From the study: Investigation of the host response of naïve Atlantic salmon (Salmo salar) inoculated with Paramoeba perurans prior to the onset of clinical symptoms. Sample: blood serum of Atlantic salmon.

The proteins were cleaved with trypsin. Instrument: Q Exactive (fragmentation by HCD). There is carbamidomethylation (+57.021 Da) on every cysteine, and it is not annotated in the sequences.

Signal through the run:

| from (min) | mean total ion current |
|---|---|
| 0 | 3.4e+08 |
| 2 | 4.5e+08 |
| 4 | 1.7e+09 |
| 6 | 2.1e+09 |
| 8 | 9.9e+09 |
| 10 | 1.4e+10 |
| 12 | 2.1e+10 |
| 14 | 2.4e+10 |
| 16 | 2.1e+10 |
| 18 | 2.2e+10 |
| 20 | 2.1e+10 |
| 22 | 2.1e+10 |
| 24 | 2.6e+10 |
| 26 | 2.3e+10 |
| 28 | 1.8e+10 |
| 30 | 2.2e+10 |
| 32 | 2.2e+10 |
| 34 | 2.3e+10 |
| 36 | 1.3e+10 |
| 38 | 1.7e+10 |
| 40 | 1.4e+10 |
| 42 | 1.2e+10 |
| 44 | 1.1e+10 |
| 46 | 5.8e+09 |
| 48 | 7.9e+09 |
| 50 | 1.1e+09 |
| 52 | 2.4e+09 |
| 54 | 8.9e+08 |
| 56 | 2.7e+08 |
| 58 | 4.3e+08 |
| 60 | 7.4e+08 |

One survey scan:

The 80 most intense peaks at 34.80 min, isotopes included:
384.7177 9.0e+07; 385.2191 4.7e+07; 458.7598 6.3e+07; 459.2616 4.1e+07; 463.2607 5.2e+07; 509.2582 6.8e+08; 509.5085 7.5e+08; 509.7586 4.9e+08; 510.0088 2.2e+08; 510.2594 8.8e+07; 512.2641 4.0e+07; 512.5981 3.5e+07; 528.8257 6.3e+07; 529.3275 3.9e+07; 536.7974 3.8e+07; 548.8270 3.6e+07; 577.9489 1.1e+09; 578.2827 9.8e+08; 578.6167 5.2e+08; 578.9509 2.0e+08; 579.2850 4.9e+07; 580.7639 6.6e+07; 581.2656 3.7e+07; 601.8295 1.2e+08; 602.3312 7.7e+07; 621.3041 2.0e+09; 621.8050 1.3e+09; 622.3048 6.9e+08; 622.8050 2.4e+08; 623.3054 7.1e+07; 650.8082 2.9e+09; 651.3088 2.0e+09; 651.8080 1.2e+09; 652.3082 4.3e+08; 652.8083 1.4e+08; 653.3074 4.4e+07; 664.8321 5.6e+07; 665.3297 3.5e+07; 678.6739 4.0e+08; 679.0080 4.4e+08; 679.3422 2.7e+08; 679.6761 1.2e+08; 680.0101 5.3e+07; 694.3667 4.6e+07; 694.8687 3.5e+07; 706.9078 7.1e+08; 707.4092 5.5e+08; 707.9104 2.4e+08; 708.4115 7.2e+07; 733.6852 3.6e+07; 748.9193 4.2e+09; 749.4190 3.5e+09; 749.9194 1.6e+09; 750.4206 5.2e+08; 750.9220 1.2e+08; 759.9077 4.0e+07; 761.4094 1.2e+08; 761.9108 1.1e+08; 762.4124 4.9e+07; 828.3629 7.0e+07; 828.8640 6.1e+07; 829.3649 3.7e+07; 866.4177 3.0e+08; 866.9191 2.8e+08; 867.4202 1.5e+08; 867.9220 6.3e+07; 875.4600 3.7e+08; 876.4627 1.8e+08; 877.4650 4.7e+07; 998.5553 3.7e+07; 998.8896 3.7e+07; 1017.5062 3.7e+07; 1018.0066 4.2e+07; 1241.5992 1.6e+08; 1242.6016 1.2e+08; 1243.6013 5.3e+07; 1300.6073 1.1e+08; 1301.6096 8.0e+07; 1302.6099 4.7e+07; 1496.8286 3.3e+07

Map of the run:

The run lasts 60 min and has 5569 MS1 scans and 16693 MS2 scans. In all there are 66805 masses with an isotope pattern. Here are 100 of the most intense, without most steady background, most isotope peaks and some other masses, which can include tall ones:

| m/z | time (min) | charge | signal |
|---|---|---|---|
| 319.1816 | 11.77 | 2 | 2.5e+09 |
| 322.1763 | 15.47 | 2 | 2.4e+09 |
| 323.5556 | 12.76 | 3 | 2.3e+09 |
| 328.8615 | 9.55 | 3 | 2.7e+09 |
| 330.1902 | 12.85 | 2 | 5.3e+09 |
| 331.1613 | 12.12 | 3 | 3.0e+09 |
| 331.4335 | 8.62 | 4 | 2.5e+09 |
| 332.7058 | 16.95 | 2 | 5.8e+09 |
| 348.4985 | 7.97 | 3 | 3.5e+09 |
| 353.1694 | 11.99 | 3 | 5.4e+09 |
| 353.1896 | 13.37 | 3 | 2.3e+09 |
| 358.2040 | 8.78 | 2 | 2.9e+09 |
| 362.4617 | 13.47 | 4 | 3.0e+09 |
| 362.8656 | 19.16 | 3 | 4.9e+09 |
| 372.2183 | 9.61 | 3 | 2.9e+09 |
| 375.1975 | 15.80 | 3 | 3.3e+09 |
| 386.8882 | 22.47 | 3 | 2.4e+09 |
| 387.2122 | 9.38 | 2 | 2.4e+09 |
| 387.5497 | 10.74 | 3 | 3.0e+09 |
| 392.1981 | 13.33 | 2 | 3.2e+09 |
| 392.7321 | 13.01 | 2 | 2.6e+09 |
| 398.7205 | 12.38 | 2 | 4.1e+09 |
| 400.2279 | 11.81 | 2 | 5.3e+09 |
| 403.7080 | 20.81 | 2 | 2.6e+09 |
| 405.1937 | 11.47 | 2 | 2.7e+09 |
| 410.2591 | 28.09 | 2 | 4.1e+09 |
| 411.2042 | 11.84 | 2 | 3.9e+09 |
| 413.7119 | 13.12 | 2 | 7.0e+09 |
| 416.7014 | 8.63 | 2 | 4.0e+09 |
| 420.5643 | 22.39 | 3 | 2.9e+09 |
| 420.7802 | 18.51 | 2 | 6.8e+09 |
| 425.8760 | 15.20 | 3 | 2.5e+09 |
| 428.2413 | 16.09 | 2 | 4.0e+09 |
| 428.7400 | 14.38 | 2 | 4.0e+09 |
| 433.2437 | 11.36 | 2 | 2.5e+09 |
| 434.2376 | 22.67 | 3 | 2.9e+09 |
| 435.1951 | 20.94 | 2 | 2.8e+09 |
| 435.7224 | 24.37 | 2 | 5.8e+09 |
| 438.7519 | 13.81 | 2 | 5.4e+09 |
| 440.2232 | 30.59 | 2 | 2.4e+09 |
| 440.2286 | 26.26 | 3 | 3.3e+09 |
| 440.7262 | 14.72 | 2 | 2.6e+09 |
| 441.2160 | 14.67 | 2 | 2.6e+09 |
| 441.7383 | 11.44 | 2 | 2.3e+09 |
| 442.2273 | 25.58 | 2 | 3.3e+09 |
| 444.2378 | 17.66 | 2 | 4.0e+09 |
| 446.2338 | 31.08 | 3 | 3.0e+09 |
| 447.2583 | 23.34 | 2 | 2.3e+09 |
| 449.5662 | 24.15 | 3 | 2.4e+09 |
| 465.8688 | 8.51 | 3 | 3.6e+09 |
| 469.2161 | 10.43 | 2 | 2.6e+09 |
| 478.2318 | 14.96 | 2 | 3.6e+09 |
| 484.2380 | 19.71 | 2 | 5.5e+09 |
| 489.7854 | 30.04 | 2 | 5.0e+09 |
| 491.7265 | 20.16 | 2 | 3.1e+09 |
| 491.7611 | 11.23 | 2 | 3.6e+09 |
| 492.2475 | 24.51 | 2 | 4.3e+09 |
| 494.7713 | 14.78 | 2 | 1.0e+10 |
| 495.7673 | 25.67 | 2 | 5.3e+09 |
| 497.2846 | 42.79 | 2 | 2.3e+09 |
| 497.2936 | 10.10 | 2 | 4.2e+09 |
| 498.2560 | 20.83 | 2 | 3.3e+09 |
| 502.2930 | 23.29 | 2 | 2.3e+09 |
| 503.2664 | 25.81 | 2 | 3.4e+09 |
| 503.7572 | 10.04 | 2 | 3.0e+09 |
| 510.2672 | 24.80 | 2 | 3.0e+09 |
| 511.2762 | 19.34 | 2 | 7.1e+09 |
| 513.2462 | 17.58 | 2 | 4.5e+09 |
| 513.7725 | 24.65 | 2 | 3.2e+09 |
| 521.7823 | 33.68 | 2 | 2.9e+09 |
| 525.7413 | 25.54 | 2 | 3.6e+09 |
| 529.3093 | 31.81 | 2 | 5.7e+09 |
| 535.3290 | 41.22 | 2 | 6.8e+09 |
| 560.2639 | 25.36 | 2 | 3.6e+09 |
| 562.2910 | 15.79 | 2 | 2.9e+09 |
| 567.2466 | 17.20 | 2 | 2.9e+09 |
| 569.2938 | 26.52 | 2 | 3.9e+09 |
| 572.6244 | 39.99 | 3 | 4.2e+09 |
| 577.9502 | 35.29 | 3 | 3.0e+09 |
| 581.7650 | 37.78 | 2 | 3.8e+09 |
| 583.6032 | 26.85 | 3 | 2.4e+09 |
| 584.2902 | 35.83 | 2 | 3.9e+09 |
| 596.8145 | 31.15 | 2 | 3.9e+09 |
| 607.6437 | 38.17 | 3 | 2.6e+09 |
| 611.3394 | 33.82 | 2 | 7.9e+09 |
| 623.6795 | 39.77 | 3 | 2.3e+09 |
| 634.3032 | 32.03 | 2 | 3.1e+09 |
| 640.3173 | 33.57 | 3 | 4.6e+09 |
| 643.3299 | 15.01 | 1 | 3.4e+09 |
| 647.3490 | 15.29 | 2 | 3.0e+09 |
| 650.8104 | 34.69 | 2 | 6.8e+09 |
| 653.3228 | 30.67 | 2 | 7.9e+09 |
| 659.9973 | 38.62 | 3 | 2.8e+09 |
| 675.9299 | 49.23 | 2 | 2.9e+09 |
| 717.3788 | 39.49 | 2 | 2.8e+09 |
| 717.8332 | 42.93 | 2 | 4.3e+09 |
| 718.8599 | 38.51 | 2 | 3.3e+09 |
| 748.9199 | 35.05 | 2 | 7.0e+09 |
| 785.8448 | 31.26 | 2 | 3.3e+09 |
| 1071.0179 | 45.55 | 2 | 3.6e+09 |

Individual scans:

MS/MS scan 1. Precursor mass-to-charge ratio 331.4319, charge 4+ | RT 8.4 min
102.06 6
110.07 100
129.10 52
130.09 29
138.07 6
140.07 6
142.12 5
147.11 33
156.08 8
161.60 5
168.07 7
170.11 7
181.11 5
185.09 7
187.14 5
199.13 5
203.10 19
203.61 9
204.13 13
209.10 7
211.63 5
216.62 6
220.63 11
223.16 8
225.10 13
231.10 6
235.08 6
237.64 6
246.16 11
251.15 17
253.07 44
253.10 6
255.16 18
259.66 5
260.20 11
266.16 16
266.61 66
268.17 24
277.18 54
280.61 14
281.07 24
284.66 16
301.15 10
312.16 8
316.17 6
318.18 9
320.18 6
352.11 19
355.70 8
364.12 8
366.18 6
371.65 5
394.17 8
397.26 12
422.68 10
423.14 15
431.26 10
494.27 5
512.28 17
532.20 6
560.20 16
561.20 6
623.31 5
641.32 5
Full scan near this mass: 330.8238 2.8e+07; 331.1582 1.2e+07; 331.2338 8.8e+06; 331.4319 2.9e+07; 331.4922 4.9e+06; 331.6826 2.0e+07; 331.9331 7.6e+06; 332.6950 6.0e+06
Leading candidate: HKTTITEDHLK, 99%
From: Albumin 2 (alb2, Q03156) (or a close relative)
Ions assigned: y1+ (147.11) | y2+ (260.20) | y3+ (397.26) | y3++ (199.13) | y4+ (512.28) | y5+ (641.32) | b2+ (266.16) | y1-H2O+ (129.10) | y1-NH3+ (130.09) | y4-H2O+ (494.27) | y5-H2O+ (623.31) | y5-H2O++ (312.16) | int. DHL (366.18) | imm E (102.06) | imm H (110.07)

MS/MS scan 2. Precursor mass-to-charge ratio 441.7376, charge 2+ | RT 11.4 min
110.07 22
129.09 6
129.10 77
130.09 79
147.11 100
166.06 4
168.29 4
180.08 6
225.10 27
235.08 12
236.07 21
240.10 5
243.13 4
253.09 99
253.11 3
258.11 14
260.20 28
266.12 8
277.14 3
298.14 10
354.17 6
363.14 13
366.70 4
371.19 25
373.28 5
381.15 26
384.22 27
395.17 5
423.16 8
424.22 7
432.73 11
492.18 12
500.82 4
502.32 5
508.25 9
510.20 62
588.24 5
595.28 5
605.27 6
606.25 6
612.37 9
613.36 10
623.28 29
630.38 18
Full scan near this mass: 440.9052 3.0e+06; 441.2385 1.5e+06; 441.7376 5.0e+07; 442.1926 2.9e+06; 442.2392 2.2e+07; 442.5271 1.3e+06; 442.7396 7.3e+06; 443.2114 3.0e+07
Leading candidate: DHQEILK, 99%
From: Fetuin B (fetub, A0A1S3KK24)
Ions assigned: y1+ (147.11) | y2+ (260.20) | y3+ (373.28) | y4+ (502.32) | y5+ (630.38) | y6++ (384.22) | b2+ (253.09) | b3+ (381.15) | b4+ (510.20) | b5+ (623.28) | y1-H2O+ (129.10) | y1-NH3+ (130.09) | y5-H2O+ (612.37) | y5-NH3+ (613.36) | b2-H2O+ (235.08) | b3-H2O+ (363.14) | b4-H2O+ (492.18) | b5-H2O+ (605.27) | b5-NH3+ (606.25) | a2+ (225.10) | a5+ (595.28) | p-H2O++ (432.73) | int. QE-H2O (240.10) | int. EI (243.13) | int. QE (258.11) | int. HQ (266.12) | int. QEI (371.19) | int. HQE (395.17) | int. HQEI (508.25) | imm H (110.07)

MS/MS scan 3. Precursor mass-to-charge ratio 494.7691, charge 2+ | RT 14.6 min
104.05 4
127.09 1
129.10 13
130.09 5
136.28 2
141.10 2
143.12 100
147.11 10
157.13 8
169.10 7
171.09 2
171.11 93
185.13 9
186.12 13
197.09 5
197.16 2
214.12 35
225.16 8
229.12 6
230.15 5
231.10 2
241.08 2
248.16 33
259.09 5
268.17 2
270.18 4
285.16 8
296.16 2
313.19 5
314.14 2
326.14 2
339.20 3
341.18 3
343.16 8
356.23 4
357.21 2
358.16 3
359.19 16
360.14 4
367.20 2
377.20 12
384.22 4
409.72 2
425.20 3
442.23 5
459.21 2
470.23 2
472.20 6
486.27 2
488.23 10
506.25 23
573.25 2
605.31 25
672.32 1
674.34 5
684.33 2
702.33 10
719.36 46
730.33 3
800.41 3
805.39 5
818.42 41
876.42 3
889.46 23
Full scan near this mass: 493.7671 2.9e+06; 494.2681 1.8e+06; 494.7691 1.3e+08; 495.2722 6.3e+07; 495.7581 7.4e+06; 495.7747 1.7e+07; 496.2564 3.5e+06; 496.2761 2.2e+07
Leading candidate: VAVNVEETK, 99%
From: Apolipoprotein A-I isoform X1 (LOC100136573, A0A1S3NQ06)
Ions assigned: y1+ (147.11) | y2+ (248.16) | y3+ (377.20) | y4+ (506.25) | y5+ (605.31) | y6+ (719.36) | y7+ (818.42) | y7++ (409.72) | y8+ (889.46) | b2+ (171.11) | b3+ (270.18) | b4+ (384.22) | y1-H2O+ (129.10) | y1-NH3+ (130.09) | y2-H2O+ (230.15) | y3-H2O+ (359.19) | y4-H2O+ (488.23) | y6-NH3+ (702.33) | y7-H2O+ (800.41) | b4-NH3+ (367.20) | a2+ (143.12) | a4+ (356.23) | int. VN-CO (186.12) | int. VN (214.12) | int. VE (229.12) | int. ET (231.10) | int. EE-H2O (241.08) | int. EE (259.09) | int. AVN (285.16) | int. VNV (313.19) | int. NVE (343.16) | int. VEE (358.16) | int. EET (360.14) | int. VNVE (442.23) | int. VEET (459.21) | int. NVEE (472.20)

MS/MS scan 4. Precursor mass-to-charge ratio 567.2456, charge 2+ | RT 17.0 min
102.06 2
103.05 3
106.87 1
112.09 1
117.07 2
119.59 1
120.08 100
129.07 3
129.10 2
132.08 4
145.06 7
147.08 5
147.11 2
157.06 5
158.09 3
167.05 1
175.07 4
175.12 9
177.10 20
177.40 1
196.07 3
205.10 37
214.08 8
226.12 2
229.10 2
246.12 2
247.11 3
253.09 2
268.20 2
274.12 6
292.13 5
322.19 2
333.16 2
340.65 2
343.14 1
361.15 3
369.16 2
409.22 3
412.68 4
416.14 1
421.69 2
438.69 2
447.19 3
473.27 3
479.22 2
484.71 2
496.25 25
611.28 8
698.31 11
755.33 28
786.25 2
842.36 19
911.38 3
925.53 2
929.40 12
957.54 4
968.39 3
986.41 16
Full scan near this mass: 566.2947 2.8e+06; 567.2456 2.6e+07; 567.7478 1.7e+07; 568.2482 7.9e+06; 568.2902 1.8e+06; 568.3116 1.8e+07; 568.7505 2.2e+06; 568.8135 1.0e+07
Leading candidate: FGSSGSDSSFR, 99%
From: Serotransferrin-1 (tf1, P80426) (or a close relative)
Ions assigned: y1+ (175.12) | y2+ (322.19) | y3+ (409.22) | y4+ (496.25) | y5+ (611.28) | y6+ (698.31) | y7+ (755.33) | y8+ (842.36) | y8++ (421.69) | y9+ (929.40) | y10+ (986.41) | b2+ (205.10) | b3+ (292.13) | y1-NH3+ (158.09) | y4-NH3+ (479.22) | y6-H2O++ (340.65) | y7-H2O++ (369.16) | y8-H2O++ (412.68) | y9-H2O+ (911.38) | y10-H2O++ (484.71) | b3-H2O+ (274.12) | b4-H2O+ (361.15) | a2+ (177.10) | int. GS-CO (117.07) | int. GS (145.06) | int. SS-CO (147.08) | int. SS-H2O (157.06) | int. SS (175.07) | imm R-NH3 (112.09) | imm F (120.08)

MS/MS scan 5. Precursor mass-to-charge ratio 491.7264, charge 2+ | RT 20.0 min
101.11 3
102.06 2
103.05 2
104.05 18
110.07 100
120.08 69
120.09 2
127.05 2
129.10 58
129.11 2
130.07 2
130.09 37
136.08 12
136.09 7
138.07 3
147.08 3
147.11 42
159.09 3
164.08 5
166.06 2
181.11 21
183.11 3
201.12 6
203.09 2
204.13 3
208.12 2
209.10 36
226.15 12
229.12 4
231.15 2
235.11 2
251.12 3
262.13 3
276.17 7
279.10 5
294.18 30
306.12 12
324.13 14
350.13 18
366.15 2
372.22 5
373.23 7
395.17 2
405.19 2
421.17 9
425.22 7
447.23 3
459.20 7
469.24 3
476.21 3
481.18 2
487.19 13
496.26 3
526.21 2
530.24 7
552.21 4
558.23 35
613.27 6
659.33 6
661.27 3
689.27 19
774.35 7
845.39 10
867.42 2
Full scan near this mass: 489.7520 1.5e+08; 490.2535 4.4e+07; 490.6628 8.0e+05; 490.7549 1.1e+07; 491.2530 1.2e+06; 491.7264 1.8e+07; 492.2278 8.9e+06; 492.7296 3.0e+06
Leading candidate: HADYAMFK, 99%
From: Fibrinogen gamma chain (fgg, A0A1S3RF10)
Ions assigned: y1+ (147.11) | y2+ (294.18) | y3+ (425.22) | y4+ (496.26) | y5+ (659.33) | y6+ (774.35) | y7+ (845.39) | b2+ (209.10) | b3+ (324.13) | b4+ (487.19) | b5+ (558.23) | b6+ (689.27) | y1-H2O+ (129.10) | y1-NH3+ (130.09) | y2-H2O+ (276.17) | b3-H2O+ (306.12) | a2+ (181.11) | a4+ (459.20) | a5+ (530.24) | int. AM (203.09) | int. YA (235.11) | int. DY (279.10) | int. ADY (350.13) | int. YAM (366.15) | int. ADYA (421.17) | int. DYAM (481.18) | imm K (101.11) | imm M (104.05) | imm H (110.07) | imm F (120.08) | imm Y (136.08)

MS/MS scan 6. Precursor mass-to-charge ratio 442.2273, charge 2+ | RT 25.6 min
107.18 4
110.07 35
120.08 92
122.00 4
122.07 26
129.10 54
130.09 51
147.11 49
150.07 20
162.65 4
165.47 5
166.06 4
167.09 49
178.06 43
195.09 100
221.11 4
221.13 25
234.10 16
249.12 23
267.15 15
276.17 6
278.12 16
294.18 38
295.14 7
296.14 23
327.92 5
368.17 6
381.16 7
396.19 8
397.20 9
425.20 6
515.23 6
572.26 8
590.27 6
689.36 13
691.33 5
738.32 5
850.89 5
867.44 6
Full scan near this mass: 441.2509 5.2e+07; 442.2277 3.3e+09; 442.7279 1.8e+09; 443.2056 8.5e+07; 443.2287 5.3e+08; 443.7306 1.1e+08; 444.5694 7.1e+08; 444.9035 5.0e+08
Leading candidate: GHTFFFK, 95%
From: Hemopexin (hpxb, A0A1S3MVQ2)
Ions assigned: y1+ (147.11) | y2+ (294.18) | y5+ (689.36) | b2+ (195.09) | b3+ (296.14) | b5+ (590.27) | y1-H2O+ (129.10) | y1-NH3+ (130.09) | y2-H2O+ (276.17) | b3-H2O+ (278.12) | b4-H2O+ (425.20) | b5-H2O+ (572.26) | a2+ (167.09) | int. TF-CO (221.13) | int. TF (249.12) | int. FF-CO (267.15) | int. FF (295.14) | int. TFF (396.19) | imm H (110.07) | imm F (120.08)

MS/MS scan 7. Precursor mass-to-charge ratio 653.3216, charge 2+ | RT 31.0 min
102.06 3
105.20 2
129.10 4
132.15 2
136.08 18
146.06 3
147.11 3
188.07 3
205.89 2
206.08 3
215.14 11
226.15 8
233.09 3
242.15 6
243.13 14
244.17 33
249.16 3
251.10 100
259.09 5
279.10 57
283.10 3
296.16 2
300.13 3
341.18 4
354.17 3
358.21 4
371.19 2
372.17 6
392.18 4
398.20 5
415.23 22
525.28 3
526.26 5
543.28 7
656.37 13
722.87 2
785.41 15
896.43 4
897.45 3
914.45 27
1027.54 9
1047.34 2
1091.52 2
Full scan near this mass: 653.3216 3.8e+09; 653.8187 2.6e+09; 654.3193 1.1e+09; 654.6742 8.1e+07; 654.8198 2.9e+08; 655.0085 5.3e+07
Leading candidate: DYIEELQGNPK, 99%
From: Apolipoprotein A-II (LOC106605687, A0A1S3RYP1)
Ions assigned: y1+ (147.11) | y2+ (244.17) | y3+ (358.21) | y4+ (415.23) | y5+ (543.28) | y6+ (656.37) | y7+ (785.41) | y8+ (914.45) | y9+ (1027.54) | b2+ (279.10) | b3+ (392.18) | y1-H2O+ (129.10) | y2-H2O+ (226.15) | y3-NH3+ (341.18) | y4-NH3+ (398.20) | y5-NH3+ (526.26) | a2+ (251.10) | int. IE-CO (215.14) | int. LQ (242.15) | int. IE (243.13) | int. EE (259.09) | int. QGN (300.13) | int. IEE-H2O (354.17) | int. ELQ (371.19) | int. IEE (372.17) | imm E (102.06) | imm Y (136.08)

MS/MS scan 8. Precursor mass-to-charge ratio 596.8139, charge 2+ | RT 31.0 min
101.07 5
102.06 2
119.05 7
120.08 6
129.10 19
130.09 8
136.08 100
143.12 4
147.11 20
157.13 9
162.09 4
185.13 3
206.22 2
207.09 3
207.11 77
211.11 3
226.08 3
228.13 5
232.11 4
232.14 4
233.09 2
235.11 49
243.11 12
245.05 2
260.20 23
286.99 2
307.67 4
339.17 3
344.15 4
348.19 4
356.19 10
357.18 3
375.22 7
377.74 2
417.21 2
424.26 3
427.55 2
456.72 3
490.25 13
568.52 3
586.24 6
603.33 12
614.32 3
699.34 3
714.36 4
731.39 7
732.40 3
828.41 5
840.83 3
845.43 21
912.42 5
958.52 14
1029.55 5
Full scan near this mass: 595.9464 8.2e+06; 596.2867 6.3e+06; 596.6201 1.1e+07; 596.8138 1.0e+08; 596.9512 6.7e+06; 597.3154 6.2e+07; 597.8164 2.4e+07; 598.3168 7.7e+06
Leading candidate: YALNQIDDIK, 99%
From: Alpha-2-HS-glycoprotein 2 (ahsg2, A0A1S3R078)
Ions assigned: y1+ (147.11) | y2+ (260.20) | y3+ (375.22) | y4+ (490.25) | y5+ (603.33) | y6+ (731.39) | y7+ (845.43) | y8+ (958.52) | y9+ (1029.55) | b2+ (235.11) | b3+ (348.19) | y1-H2O+ (129.10) | y1-NH3+ (130.09) | y6-NH3+ (714.36) | y7-NH3+ (828.41) | a2+ (207.11) | int. AL-CO (157.13) | int. AL (185.13) | int. LN (228.13) | int. NQ (243.11) | int. IDD (344.15) | int. LNQ (356.19) | imm Q (101.07) | imm Y (136.08)

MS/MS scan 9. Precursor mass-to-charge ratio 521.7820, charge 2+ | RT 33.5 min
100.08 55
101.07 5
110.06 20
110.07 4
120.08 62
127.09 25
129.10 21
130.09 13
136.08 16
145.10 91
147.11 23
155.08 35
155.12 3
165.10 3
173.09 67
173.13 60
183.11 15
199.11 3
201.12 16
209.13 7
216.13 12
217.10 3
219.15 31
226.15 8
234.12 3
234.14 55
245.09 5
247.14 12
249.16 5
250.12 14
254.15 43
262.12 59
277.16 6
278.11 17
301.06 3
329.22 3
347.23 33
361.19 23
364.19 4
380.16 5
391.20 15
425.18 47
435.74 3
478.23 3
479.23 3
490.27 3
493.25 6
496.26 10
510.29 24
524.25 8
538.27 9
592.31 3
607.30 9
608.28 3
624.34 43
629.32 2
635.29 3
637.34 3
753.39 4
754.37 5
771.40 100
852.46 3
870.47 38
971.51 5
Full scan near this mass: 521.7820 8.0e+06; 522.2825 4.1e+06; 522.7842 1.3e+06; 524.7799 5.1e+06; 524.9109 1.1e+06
Leading candidate: ATVFNYLSK, 99%
From: Alpha-2-macroglobulin (LOC106580921, A0A1S3NRT6)
Ions assigned: y1+ (147.11) | y2+ (234.14) | y3+ (347.23) | y4+ (510.29) | y5+ (624.34) | y6+ (771.40) | y7+ (870.47) | y7++ (435.74) | y8+ (971.51) | b2+ (173.09) | y1-H2O+ (129.10) | y1-NH3+ (130.09) | y2-H2O+ (216.13) | y3-H2O+ (329.22) | y5-NH3+ (607.30) | y6-H2O+ (753.39) | y6-NH3+ (754.37) | y7-H2O+ (852.46) | b2-H2O+ (155.08) | b3-H2O+ (254.15) | a2+ (145.10) | int. TV-CO (173.13) | int. TV-H2O (183.11) | int. TV (201.12) | int. VF-CO (219.15) | int. FN-CO (234.12) | int. VF (247.14) | int. YL-CO (249.16) | int. NY-CO (250.12) | int. FN (262.12) | int. YL (277.16) | int. NY (278.11) | int. VFN (361.19) | int. YLS (364.19) | int. NYL (391.20) | int. FNY (425.18) | int. NYLS (478.23) | int. VFNY (524.25) | int. FNYL (538.27) | imm F (120.08) | imm Y (136.08)

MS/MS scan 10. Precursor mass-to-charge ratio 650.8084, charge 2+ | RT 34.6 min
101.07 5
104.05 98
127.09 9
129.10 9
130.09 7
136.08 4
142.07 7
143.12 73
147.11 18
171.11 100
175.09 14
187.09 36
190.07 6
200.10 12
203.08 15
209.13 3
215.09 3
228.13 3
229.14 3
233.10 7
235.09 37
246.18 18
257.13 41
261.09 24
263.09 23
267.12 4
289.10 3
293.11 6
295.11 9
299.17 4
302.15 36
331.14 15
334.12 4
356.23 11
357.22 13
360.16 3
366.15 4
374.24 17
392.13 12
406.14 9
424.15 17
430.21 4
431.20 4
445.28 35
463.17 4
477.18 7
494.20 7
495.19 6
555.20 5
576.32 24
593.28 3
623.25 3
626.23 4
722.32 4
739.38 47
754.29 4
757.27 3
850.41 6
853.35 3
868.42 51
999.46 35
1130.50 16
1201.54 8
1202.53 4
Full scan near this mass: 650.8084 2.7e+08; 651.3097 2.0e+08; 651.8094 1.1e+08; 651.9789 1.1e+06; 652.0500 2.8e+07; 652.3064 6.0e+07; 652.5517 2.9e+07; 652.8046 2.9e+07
Leading candidate: VAMMEYMAQVK, 99%
From: Apolipoprotein A-I (APOA1, B5XBH3)
Ions assigned: y1+ (147.11) | y2+ (246.18) | y3+ (374.24) | y4+ (445.28) | y5+ (576.32) | y6+ (739.38) | y7+ (868.42) | y8+ (999.46) | y9+ (1130.50) | y10+ (1201.54) | b2+ (171.11) | b3+ (302.15) | y1-H2O+ (129.10) | y1-NH3+ (130.09) | y3-H2O+ (356.23) | y3-NH3+ (357.22) | y7-H2O+ (850.41) | a2+ (143.12) | int. AM-CO (175.09) | int. AQ (200.10) | int. AM (203.08) | int. QV (228.13) | int. ME-CO (233.10) | int. MM-CO (235.09) | int. ME (261.09) | int. MM (263.09) | int. YM-CO (267.12) | int. EY (293.11) | int. YM (295.11) | int. AQV (299.17) | int. MAQ (331.14) | int. AMM (334.12) | int. YMA (366.15) | int. MME (392.13) | int. MEY-H2O (406.14) | int. MEY (424.15) | int. MAQV (430.21) | int. AMME (463.17) | int. EYMA (495.19) | int. MMEY (555.20) | imm Q (101.07) | imm M (104.05) | imm Y (136.08)

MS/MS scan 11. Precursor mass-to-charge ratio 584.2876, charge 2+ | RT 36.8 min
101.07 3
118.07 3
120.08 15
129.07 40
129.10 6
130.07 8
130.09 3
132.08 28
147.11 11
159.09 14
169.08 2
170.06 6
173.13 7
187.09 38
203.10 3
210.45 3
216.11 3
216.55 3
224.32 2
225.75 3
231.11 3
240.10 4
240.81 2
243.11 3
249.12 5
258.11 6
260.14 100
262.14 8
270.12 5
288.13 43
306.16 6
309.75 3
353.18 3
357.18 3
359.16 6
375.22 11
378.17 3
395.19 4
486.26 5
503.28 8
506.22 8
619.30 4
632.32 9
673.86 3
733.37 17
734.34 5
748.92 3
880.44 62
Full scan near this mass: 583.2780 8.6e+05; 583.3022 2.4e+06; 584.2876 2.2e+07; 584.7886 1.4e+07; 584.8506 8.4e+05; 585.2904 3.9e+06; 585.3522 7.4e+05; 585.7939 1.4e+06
Leading candidate: TWFTEQLDK, 99%
From: Apolipoprotein C-I (apoc1, A0A1S3N6L4)
Ions assigned: y1+ (147.11) | y2+ (262.14) | y3+ (375.22) | y4+ (503.28) | y5+ (632.32) | y6+ (733.37) | y7+ (880.44) | b2+ (288.13) | y1-H2O+ (129.10) | y1-NH3+ (130.09) | y4-NH3+ (486.26) | b2-H2O+ (270.12) | a2+ (260.14) | int. FT-H2O (231.11) | int. EQ-H2O (240.10) | int. FT (249.12) | int. EQ (258.11) | int. QLD (357.18) | int. TEQ (359.16) | int. FTE (378.17) | int. FTEQ (506.22) | imm Q (101.07) | imm F (120.08) | imm W (159.09)

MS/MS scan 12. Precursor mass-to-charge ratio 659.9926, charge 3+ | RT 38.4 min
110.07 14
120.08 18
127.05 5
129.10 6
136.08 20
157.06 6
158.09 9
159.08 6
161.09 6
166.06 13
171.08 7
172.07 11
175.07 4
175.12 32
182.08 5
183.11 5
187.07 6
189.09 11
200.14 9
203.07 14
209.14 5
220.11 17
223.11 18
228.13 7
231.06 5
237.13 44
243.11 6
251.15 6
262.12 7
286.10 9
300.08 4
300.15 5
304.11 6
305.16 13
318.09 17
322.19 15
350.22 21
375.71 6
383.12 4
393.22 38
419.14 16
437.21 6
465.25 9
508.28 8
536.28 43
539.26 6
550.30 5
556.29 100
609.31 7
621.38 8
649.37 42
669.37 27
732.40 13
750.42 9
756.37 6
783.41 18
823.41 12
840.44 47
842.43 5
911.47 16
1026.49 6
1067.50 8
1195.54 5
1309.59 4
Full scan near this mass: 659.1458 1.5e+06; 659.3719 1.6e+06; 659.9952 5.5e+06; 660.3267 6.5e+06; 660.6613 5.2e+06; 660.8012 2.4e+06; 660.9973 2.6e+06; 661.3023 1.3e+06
Leading candidate: VHLDAITSDDAGNIYAFR, 99%
From: Hemopexin (hpxa, A0A1S3PQV6)
Ions assigned: y1+ (175.12) | y2+ (322.19) | y3+ (393.22) | y4+ (556.29) | y5+ (669.37) | y6+ (783.41) | y7+ (840.44) | y8+ (911.47) | y9+ (1026.49) | b2+ (237.13) | b3+ (350.22) | b5+ (536.28) | b6+ (649.37) | b7+ (750.42) | b7++ (375.71) | b10+ (1067.50) | y1-NH3+ (158.09) | y2-NH3+ (305.16) | y4-NH3+ (539.26) | y7-NH3+ (823.41) | b7-H2O+ (732.40) | a2+ (209.14) | a6+ (621.38) | int. DA-CO (159.08) | int. TS-CO (161.09) | int. TS-H2O (171.08) | int. GN (172.07) | int. SD-CO (175.07) | int. DA (187.07) | int. TS (189.09) | int. NI-CO (200.14) | int. SD (203.07) | int. NI (228.13) | int. DD (231.06) | int. AGN (243.11) | int. HL (251.15) | int. TSD-H2O (286.10) | int. SDD-H2O (300.08) | int. LDA (300.15) | int. TSD (304.11) | int. SDD (318.09) | int. TSDD (419.14) | int. HLDA (437.21) | imm H (110.07) | imm F (120.08) | imm Y (136.08)

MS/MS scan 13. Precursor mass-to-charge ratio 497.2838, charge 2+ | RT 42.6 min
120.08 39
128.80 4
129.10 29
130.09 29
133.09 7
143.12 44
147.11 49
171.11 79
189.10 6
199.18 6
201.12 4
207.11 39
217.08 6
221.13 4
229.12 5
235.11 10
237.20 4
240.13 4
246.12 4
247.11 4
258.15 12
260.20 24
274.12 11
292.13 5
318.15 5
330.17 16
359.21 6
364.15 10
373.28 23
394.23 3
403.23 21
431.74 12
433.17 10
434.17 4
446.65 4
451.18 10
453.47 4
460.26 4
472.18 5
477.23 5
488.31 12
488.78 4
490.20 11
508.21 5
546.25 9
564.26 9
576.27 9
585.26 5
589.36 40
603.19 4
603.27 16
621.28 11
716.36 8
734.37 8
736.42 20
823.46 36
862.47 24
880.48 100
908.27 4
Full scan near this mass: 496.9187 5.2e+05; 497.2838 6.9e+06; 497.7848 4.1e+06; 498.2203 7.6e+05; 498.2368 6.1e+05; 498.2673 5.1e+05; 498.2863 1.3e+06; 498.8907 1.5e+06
Leading candidate: LGSFTDLLK, 99%
From: Apolipoprotein Eb (apoeb, A0A1S3N6Y0)
Ions assigned: y1+ (147.11) | y2+ (260.20) | y3+ (373.28) | y4+ (488.31) | y5+ (589.36) | y6+ (736.42) | y7+ (823.46) | y8+ (880.48) | b2+ (171.11) | b3+ (258.15) | b6+ (621.28) | b7+ (734.37) | y1-H2O+ (129.10) | y1-NH3+ (130.09) | y7-H2O++ (403.23) | y8-H2O+ (862.47) | y8-H2O++ (431.74) | b3-H2O+ (240.13) | b7-H2O+ (716.36) | a2+ (143.12) | int. DL-CO (201.12) | int. SF-CO (207.11) | int. TD (217.08) | int. DL (229.12) | int. SF (235.11) | int. GSF-H2O (274.12) | int. GSF (292.13) | int. TDL (330.17) | int. FTD (364.15) | int. SFTD (451.18) | imm F (120.08)

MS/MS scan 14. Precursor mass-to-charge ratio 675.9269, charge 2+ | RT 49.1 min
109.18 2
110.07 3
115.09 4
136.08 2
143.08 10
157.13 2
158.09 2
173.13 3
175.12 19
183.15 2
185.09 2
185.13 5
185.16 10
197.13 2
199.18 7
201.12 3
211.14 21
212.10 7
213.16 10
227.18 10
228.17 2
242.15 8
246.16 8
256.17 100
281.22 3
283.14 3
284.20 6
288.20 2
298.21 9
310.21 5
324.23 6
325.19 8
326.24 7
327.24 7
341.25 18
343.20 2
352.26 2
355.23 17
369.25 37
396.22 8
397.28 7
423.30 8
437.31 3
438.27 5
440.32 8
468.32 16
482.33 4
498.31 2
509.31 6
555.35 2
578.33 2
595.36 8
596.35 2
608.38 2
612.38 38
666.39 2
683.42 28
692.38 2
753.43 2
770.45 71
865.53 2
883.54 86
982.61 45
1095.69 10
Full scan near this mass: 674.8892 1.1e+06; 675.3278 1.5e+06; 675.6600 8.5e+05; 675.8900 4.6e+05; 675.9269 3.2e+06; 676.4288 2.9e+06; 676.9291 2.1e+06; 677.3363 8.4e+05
Leading candidate: AALLVLSAPNLLR, 99%
From: Complement C3 (LOC106595495, A0A1S3QRL5)
Ions assigned: y1+ (175.12) | y2+ (288.20) | y5+ (612.38) | y6+ (683.42) | y7+ (770.45) | y8+ (883.54) | y9+ (982.61) | y10+ (1095.69) | b2+ (143.08) | b3+ (256.17) | b4+ (369.25) | b5+ (468.32) | y1-NH3+ (158.09) | y4-NH3+ (498.31) | y5-NH3+ (595.36) | y6-NH3+ (666.39) | y7-NH3+ (753.43) | y8-H2O+ (865.53) | a2+ (115.09) | a3+ (228.17) | a4+ (341.25) | a5+ (440.32) | int. AL-CO (157.13) | int. LS-CO (173.13) | int. AL (185.13) | int. LV-CO (185.16) | int. LL-CO (199.18) | int. LS (201.12) | int. PN (212.10) | int. LV (213.16) | int. LL (227.18) | int. APN (283.14) | int. ALL (298.21) | int. PNL (325.19) | int. LLV (326.24) | int. APNL (396.22) | int. ALLV (397.28) | int. PNLL (438.27)

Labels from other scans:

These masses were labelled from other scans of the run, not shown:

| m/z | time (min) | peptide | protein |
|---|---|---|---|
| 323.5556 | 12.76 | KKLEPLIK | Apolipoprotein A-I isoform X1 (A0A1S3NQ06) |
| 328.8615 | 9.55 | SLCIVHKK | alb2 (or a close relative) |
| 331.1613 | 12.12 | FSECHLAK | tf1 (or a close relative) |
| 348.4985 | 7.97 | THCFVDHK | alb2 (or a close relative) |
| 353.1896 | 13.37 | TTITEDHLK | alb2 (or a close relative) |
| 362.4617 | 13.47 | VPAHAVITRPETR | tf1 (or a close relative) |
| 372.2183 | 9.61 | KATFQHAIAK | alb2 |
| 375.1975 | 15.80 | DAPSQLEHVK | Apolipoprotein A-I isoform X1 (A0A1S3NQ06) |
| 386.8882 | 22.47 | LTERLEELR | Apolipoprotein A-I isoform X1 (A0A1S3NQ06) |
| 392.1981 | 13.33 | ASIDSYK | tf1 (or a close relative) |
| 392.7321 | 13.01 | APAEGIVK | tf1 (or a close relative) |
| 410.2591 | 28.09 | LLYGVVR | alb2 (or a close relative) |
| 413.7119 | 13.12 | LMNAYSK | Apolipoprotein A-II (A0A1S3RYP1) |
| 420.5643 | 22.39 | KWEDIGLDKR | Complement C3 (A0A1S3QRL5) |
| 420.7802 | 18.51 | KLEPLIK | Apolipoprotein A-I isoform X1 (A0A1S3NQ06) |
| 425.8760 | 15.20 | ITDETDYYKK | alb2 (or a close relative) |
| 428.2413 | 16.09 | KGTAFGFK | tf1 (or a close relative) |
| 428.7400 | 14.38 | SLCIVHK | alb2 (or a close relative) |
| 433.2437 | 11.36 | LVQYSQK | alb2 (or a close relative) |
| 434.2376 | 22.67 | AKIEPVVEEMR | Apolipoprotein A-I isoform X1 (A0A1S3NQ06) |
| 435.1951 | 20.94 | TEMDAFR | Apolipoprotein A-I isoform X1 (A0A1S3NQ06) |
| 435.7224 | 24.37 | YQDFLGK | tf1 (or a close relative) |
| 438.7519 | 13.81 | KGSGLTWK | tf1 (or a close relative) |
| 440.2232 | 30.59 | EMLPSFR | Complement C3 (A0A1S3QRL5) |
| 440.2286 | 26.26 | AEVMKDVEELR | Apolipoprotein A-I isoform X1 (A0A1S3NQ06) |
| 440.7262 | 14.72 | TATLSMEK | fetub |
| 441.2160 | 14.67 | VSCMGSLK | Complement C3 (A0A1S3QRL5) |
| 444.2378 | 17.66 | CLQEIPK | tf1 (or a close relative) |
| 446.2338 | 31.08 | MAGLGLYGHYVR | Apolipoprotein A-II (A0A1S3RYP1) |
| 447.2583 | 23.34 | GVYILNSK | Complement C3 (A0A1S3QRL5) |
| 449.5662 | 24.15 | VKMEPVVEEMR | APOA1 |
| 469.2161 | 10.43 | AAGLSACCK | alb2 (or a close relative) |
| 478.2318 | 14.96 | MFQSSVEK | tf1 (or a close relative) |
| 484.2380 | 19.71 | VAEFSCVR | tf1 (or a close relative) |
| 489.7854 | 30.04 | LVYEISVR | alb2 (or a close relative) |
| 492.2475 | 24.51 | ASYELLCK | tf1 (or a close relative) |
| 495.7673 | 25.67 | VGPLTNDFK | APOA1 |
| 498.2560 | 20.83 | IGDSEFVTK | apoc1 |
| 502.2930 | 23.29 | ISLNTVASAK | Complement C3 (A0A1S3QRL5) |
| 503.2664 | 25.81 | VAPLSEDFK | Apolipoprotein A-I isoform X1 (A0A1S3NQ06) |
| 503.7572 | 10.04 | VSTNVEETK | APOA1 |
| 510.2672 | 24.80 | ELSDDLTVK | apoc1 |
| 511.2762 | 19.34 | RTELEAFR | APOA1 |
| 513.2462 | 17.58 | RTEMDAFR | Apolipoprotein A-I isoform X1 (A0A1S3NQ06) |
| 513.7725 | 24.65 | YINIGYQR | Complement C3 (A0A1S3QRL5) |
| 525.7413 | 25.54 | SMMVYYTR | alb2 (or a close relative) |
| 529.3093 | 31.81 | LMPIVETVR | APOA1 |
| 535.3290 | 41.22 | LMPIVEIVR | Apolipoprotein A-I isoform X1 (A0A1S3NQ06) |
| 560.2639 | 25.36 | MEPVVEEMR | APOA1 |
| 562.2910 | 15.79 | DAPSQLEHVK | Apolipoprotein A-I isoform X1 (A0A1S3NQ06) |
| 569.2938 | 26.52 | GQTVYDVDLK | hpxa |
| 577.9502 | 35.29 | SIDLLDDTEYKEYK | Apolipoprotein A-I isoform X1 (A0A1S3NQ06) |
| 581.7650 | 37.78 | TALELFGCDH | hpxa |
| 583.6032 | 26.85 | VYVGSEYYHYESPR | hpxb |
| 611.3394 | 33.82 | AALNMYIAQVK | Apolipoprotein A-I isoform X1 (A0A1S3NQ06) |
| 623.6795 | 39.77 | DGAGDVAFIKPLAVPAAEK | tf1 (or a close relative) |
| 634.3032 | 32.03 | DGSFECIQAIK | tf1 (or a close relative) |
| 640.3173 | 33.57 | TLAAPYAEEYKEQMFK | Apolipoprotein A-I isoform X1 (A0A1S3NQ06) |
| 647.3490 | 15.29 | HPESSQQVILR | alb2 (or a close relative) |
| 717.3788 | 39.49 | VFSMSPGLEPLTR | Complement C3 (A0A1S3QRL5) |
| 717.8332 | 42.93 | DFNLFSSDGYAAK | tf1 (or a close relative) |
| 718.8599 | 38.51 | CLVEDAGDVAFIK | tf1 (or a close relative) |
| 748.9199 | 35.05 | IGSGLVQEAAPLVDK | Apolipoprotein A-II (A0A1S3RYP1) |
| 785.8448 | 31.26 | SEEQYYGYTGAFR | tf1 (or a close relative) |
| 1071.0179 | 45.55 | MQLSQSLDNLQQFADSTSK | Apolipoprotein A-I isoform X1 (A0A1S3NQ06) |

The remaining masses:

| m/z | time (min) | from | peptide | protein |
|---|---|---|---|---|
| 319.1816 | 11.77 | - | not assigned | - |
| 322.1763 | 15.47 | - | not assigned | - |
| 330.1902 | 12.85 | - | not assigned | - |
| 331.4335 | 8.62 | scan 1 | HKTTITEDHLK | alb2 (or a close relative) |
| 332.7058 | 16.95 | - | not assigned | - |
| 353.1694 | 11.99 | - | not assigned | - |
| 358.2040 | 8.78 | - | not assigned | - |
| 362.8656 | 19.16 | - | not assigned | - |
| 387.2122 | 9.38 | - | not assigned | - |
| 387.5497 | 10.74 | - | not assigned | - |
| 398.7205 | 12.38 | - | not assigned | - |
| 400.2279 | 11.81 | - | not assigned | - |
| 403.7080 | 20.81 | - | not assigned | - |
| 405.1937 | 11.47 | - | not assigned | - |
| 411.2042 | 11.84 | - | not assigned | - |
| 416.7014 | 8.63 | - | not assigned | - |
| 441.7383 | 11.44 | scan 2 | DHQEILK | fetub |
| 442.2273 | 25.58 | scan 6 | GHTFFFK | hpxb |
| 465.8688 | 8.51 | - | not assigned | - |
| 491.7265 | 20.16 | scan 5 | HADYAMFK | fgg |
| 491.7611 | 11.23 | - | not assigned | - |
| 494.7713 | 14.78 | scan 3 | VAVNVEETK | Apolipoprotein A-I isoform X1 (A0A1S3NQ06) |
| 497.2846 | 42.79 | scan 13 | LGSFTDLLK | apoeb |
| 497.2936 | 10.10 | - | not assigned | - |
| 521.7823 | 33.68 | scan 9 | ATVFNYLSK | Alpha-2-macroglobulin (A0A1S3NRT6) |
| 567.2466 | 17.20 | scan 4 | FGSSGSDSSFR | tf1 (or a close relative) |
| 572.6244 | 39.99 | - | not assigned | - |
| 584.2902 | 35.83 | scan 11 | TWFTEQLDK | apoc1 |
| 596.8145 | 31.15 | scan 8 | YALNQIDDIK | ahsg2 |
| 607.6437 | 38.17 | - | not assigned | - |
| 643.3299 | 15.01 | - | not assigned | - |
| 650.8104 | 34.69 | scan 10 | VAMMEYMAQVK | APOA1 |
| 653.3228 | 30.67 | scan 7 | DYIEELQGNPK | Apolipoprotein A-II (A0A1S3RYP1) |
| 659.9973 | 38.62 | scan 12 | VHLDAITSDDAGNIYAFR | hpxa |
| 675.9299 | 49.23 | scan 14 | AALLVLSAPNLLR | Complement C3 (A0A1S3QRL5) |

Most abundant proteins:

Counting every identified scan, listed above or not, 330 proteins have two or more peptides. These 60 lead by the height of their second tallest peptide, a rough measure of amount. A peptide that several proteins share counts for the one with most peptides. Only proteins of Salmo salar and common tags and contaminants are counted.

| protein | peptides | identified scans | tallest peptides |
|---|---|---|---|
| Apolipoprotein A-I isoform X1 (LOC100136573, A0A1S3NQ06) | 67 | 320 | 1.0e+10 7.9e+09 6.8e+09 |
| Apolipoprotein A-II (LOC106605687, A0A1S3RYP1) | 28 | 105 | 7.9e+09 7.0e+09 7.0e+09 |
| Apolipoprotein A-I (APOA1, B5XBH3) | 40 | 135 | 7.1e+09 6.8e+09 5.7e+09 |
| Serotransferrin-1 (tf1, P80426) | 132 | 380 | 5.8e+09 5.5e+09 5.4e+09 |
| Albumin 2 (alb2, Q03156) | 95 | 355 | 6.4e+09 5.0e+09 4.1e+09 |
| Hemopexin (hpxa, A0A1S3PQV6) | 40 | 169 | 3.9e+09 3.8e+09 2.8e+09 |
| Apolipoprotein C-I (apoc1, A0A1S3N6L4) | 13 | 26 | 3.9e+09 3.3e+09 3.0e+09 |
| Complement C3 (LOC106595495, A0A1S3QRL5) | 166 | 406 | 3.2e+09 2.9e+09 2.9e+09 |
| Hemopexin (hpxb, A0A1S3MVQ2) | 37 | 107 | 3.3e+09 2.4e+09 1.7e+09 |
| Fetuin B (fetub, A0A1S3KK24) | 26 | 75 | 2.6e+09 2.3e+09 2.1e+09 |
| Apolipoprotein C-I (APOC1, B5XE16) | 10 | 20 | 1.9e+09 1.8e+09 1.3e+09 |
| Leucine-rich repeat-containing protein DDB_G0290503 isoform X1 (LOC106569441, A0ABM3CUI0) | 106 | 214 | 1.8e+09 1.7e+09 1.6e+09 |
| Fibrinogen beta chain (LOC106578170, A0A1S3NAJ7) | 57 | 119 | 2.0e+09 1.7e+09 1.6e+09 |
| Alpha-2-HS-glycoprotein 2 (ahsg2, A0A1S3R078) | 15 | 37 | 3.9e+09 1.7e+09 1.6e+09 |
| Alpha-1-antitrypsin homolog (LOC106608112, A0A1S3SAE4) | 27 | 75 | 2.2e+09 1.6e+09 1.5e+09 |
| Alpha-2-macroglobulin (LOC106580921, A0A1S3NRT6) | 71 | 138 | 2.9e+09 1.5e+09 1.4e+09 |
| Protein LEG1 homolog (LOC106607754, A0A1S3S853) | 16 | 27 | 1.7e+09 1.5e+09 1.5e+09 |
| Fibrinogen gamma chain (fgg, A0A1S3RF10) | 42 | 108 | 3.1e+09 1.3e+09 1.3e+09 |
| Fish-egg lectin isoform X1 (fel, A0ABM3F1X3) | 9 | 18 | 1.4e+09 1.3e+09 9.1e+08 |
| Apolipoprotein B-100 isoform X1 (apobb.1, A0A1S3M8X5) | 170 | 362 | 1.9e+09 1.2e+09 1.1e+09 |
| Fibrinogen alpha chain (LOC106578169, A0A1S3N9Y0) | 46 | 132 | 1.3e+09 1.2e+09 1.0e+09 |
| Lectin (LOC106597314, A0A1S3QVR5) | 23 | 87 | 2.1e+09 1.2e+09 1.2e+09 |
| Apolipoprotein Eb (apoeb, A0A1S3N6Y0) | 33 | 65 | 2.3e+09 1.2e+09 9.3e+08 |
| C type lectin receptor B isoform X1 (LOC100136447, A0ABM3ERE1) | 12 | 35 | 1.3e+09 1.2e+09 8.5e+08 |
| Complement component C9 (c9, A0A1S3LT49) | 27 | 69 | 1.3e+09 1.1e+09 1.1e+09 |
| Type-4 ice-structuring protein LS-12 (AFP4, B5XDA4) | 13 | 23 | 1.6e+09 1.1e+09 6.8e+08 |
| Alpha-2-macroglobulin isoform X2 (LOC106612536, A0ABM3FAW6) | 50 | 103 | 1.5e+09 1.0e+09 8.0e+08 |
| Alpha-2-HS-glycoprotein 1 (ahsg1, A0A1S3KKE9) | 16 | 37 | 1.3e+09 9.7e+08 7.5e+08 |
| Cystein proteinase inhibitor protein salarin (salarin, Q70SU8) | 34 | 65 | 2.1e+09 9.5e+08 8.4e+08 |
| Hemoglobin subunit alpha-4 (HBA4, B5XD73) | 7 | 15 | 1.3e+09 9.3e+08 4.8e+08 |
| Uncharacterized protein LOC106573538 (LOC106573538, A0A1S3MLN9) | 16 | 40 | 1.1e+09 8.9e+08 1.8e+08 |
| Complement factor H (LOC106595673, A0ABM3CBC1) | 70 | 147 | 9.5e+08 8.7e+08 6.1e+08 |
| Thyroxine-binding globulin (LOC106580072, A0A1S3NL72) | 12 | 21 | 9.7e+08 8.2e+08 4.2e+08 |
| Prothrombin (LOC106561958, A0A1S3KUC3) | 44 | 78 | 9.6e+08 8.1e+08 7.3e+08 |
| Complement factor H-like (LOC106598656, A0ABM3EHC4) | 21 | 49 | 8.4e+08 7.9e+08 6.9e+08 |
| Hemoglobin subunit beta (hbb, Q91473) | 22 | 48 | 1.2e+09 7.9e+08 7.5e+08 |
| Hemoglobin subunit beta-1 (HBB1, C0H824) | 12 | 22 | 9.6e+08 7.5e+08 4.4e+08 |
| Type-4 ice-structuring protein LS-12 (AFP4, B9EPP5) | 6 | 11 | 9.1e+08 7.3e+08 1.6e+08 |
| Hemoglobin subunit alpha (hba, P11251) | 6 | 11 | 8.2e+08 7.2e+08 5.3e+08 |
| Albumin 1 (alb1, P21848) | 14 | 62 | 1.3e+09 6.8e+08 5.3e+08 |
| Plasma retinol-binding protein II (LOC106578982, A0A1S3NEB8) | 12 | 15 | 7.9e+08 6.5e+08 1.1e+08 |
| Apolipoprotein A-IV-like (LOC106605691, A0A1S3RXT5) | 36 | 54 | 7.0e+08 6.1e+08 5.1e+08 |
| Uncharacterized protein si:ch1073-126c3.2 (si:ch1073-126c3.2, A0A1S3SDM0) | 18 | 32 | 1.0e+09 5.9e+08 5.0e+08 |
| Antithrombin-III (antithrombin, Q9PTA8) | 31 | 45 | 6.9e+08 5.8e+08 4.5e+08 |
| Alpha-2-macroglobulin isoform X1 (LOC106612540, A0ABM3FAX4) | 85 | 132 | 5.6e+08 5.6e+08 4.0e+08 |
| Saxitoxin and tetrodotoxin-binding protein 1 (LOC106611802, A0A1S3SU51) | 9 | 17 | 7.0e+08 5.6e+08 5.4e+07 |
| Complement C4 (LOC106573398, A0ABM3EVL7) | 69 | 104 | 7.0e+08 5.5e+08 5.5e+08 |
| ferroxidase (cp, A0A1S3KL83) | 48 | 88 | 5.4e+08 5.0e+08 3.3e+08 |
| Complement C5 isoform X1 (c5, A0A1S3PRG9) | 94 | 148 | 5.4e+08 4.8e+08 3.7e+08 |
| trypsin (habp2, A0A1S3N3C0) | 22 | 40 | 5.8e+08 4.5e+08 3.2e+08 |
| LOW QUALITY PROTEIN: complement factor I (cfi, A0ABM3EF61) | 34 | 60 | 4.5e+08 4.4e+08 3.8e+08 |
| Coagulation factor VIIi (f7i, A0ABM3D8P3) | 24 | 48 | 4.2e+08 4.2e+08 2.3e+08 |
| Plasma protease C1 inhibitor (LOC106602690, A0A1S3RGH0) | 30 | 42 | 1.5e+09 4.2e+08 3.6e+08 |
| Leucine-rich alpha-2-glycoprotein isoform X1 (LOC106571173, A0A1S3M888) | 9 | 12 | 4.2e+08 4.0e+08 2.4e+07 |
| Kininogen (LOC106584303, A0A1S3PBB7) | 18 | 39 | 6.2e+08 3.8e+08 3.6e+08 |
| Cerebellin-2 (LOC123727253, A0ABM3CYA5) | 8 | 17 | 1.1e+09 3.7e+08 2.7e+08 |
| Inter-alpha-trypsin inhibitor heavy chain H3 isoform X1 (LOC106565161, A0A1S3L906) | 42 | 65 | 4.1e+08 3.6e+08 3.5e+08 |
| Beta-2-glycoprotein 1 (LOC106585643, A0A1S3PIP9) | 28 | 50 | 6.0e+08 3.6e+08 3.6e+08 |
| Catechol O-methyltransferase domain-containing protein 1-like (LOC106577229, A0A1S3N5N5) | 10 | 18 | 4.0e+08 3.6e+08 4.0e+07 |
| C3/C5 convertase (LOC106602980, A0A1S3RH23) | 52 | 83 | 4.9e+08 3.5e+08 3.3e+08 |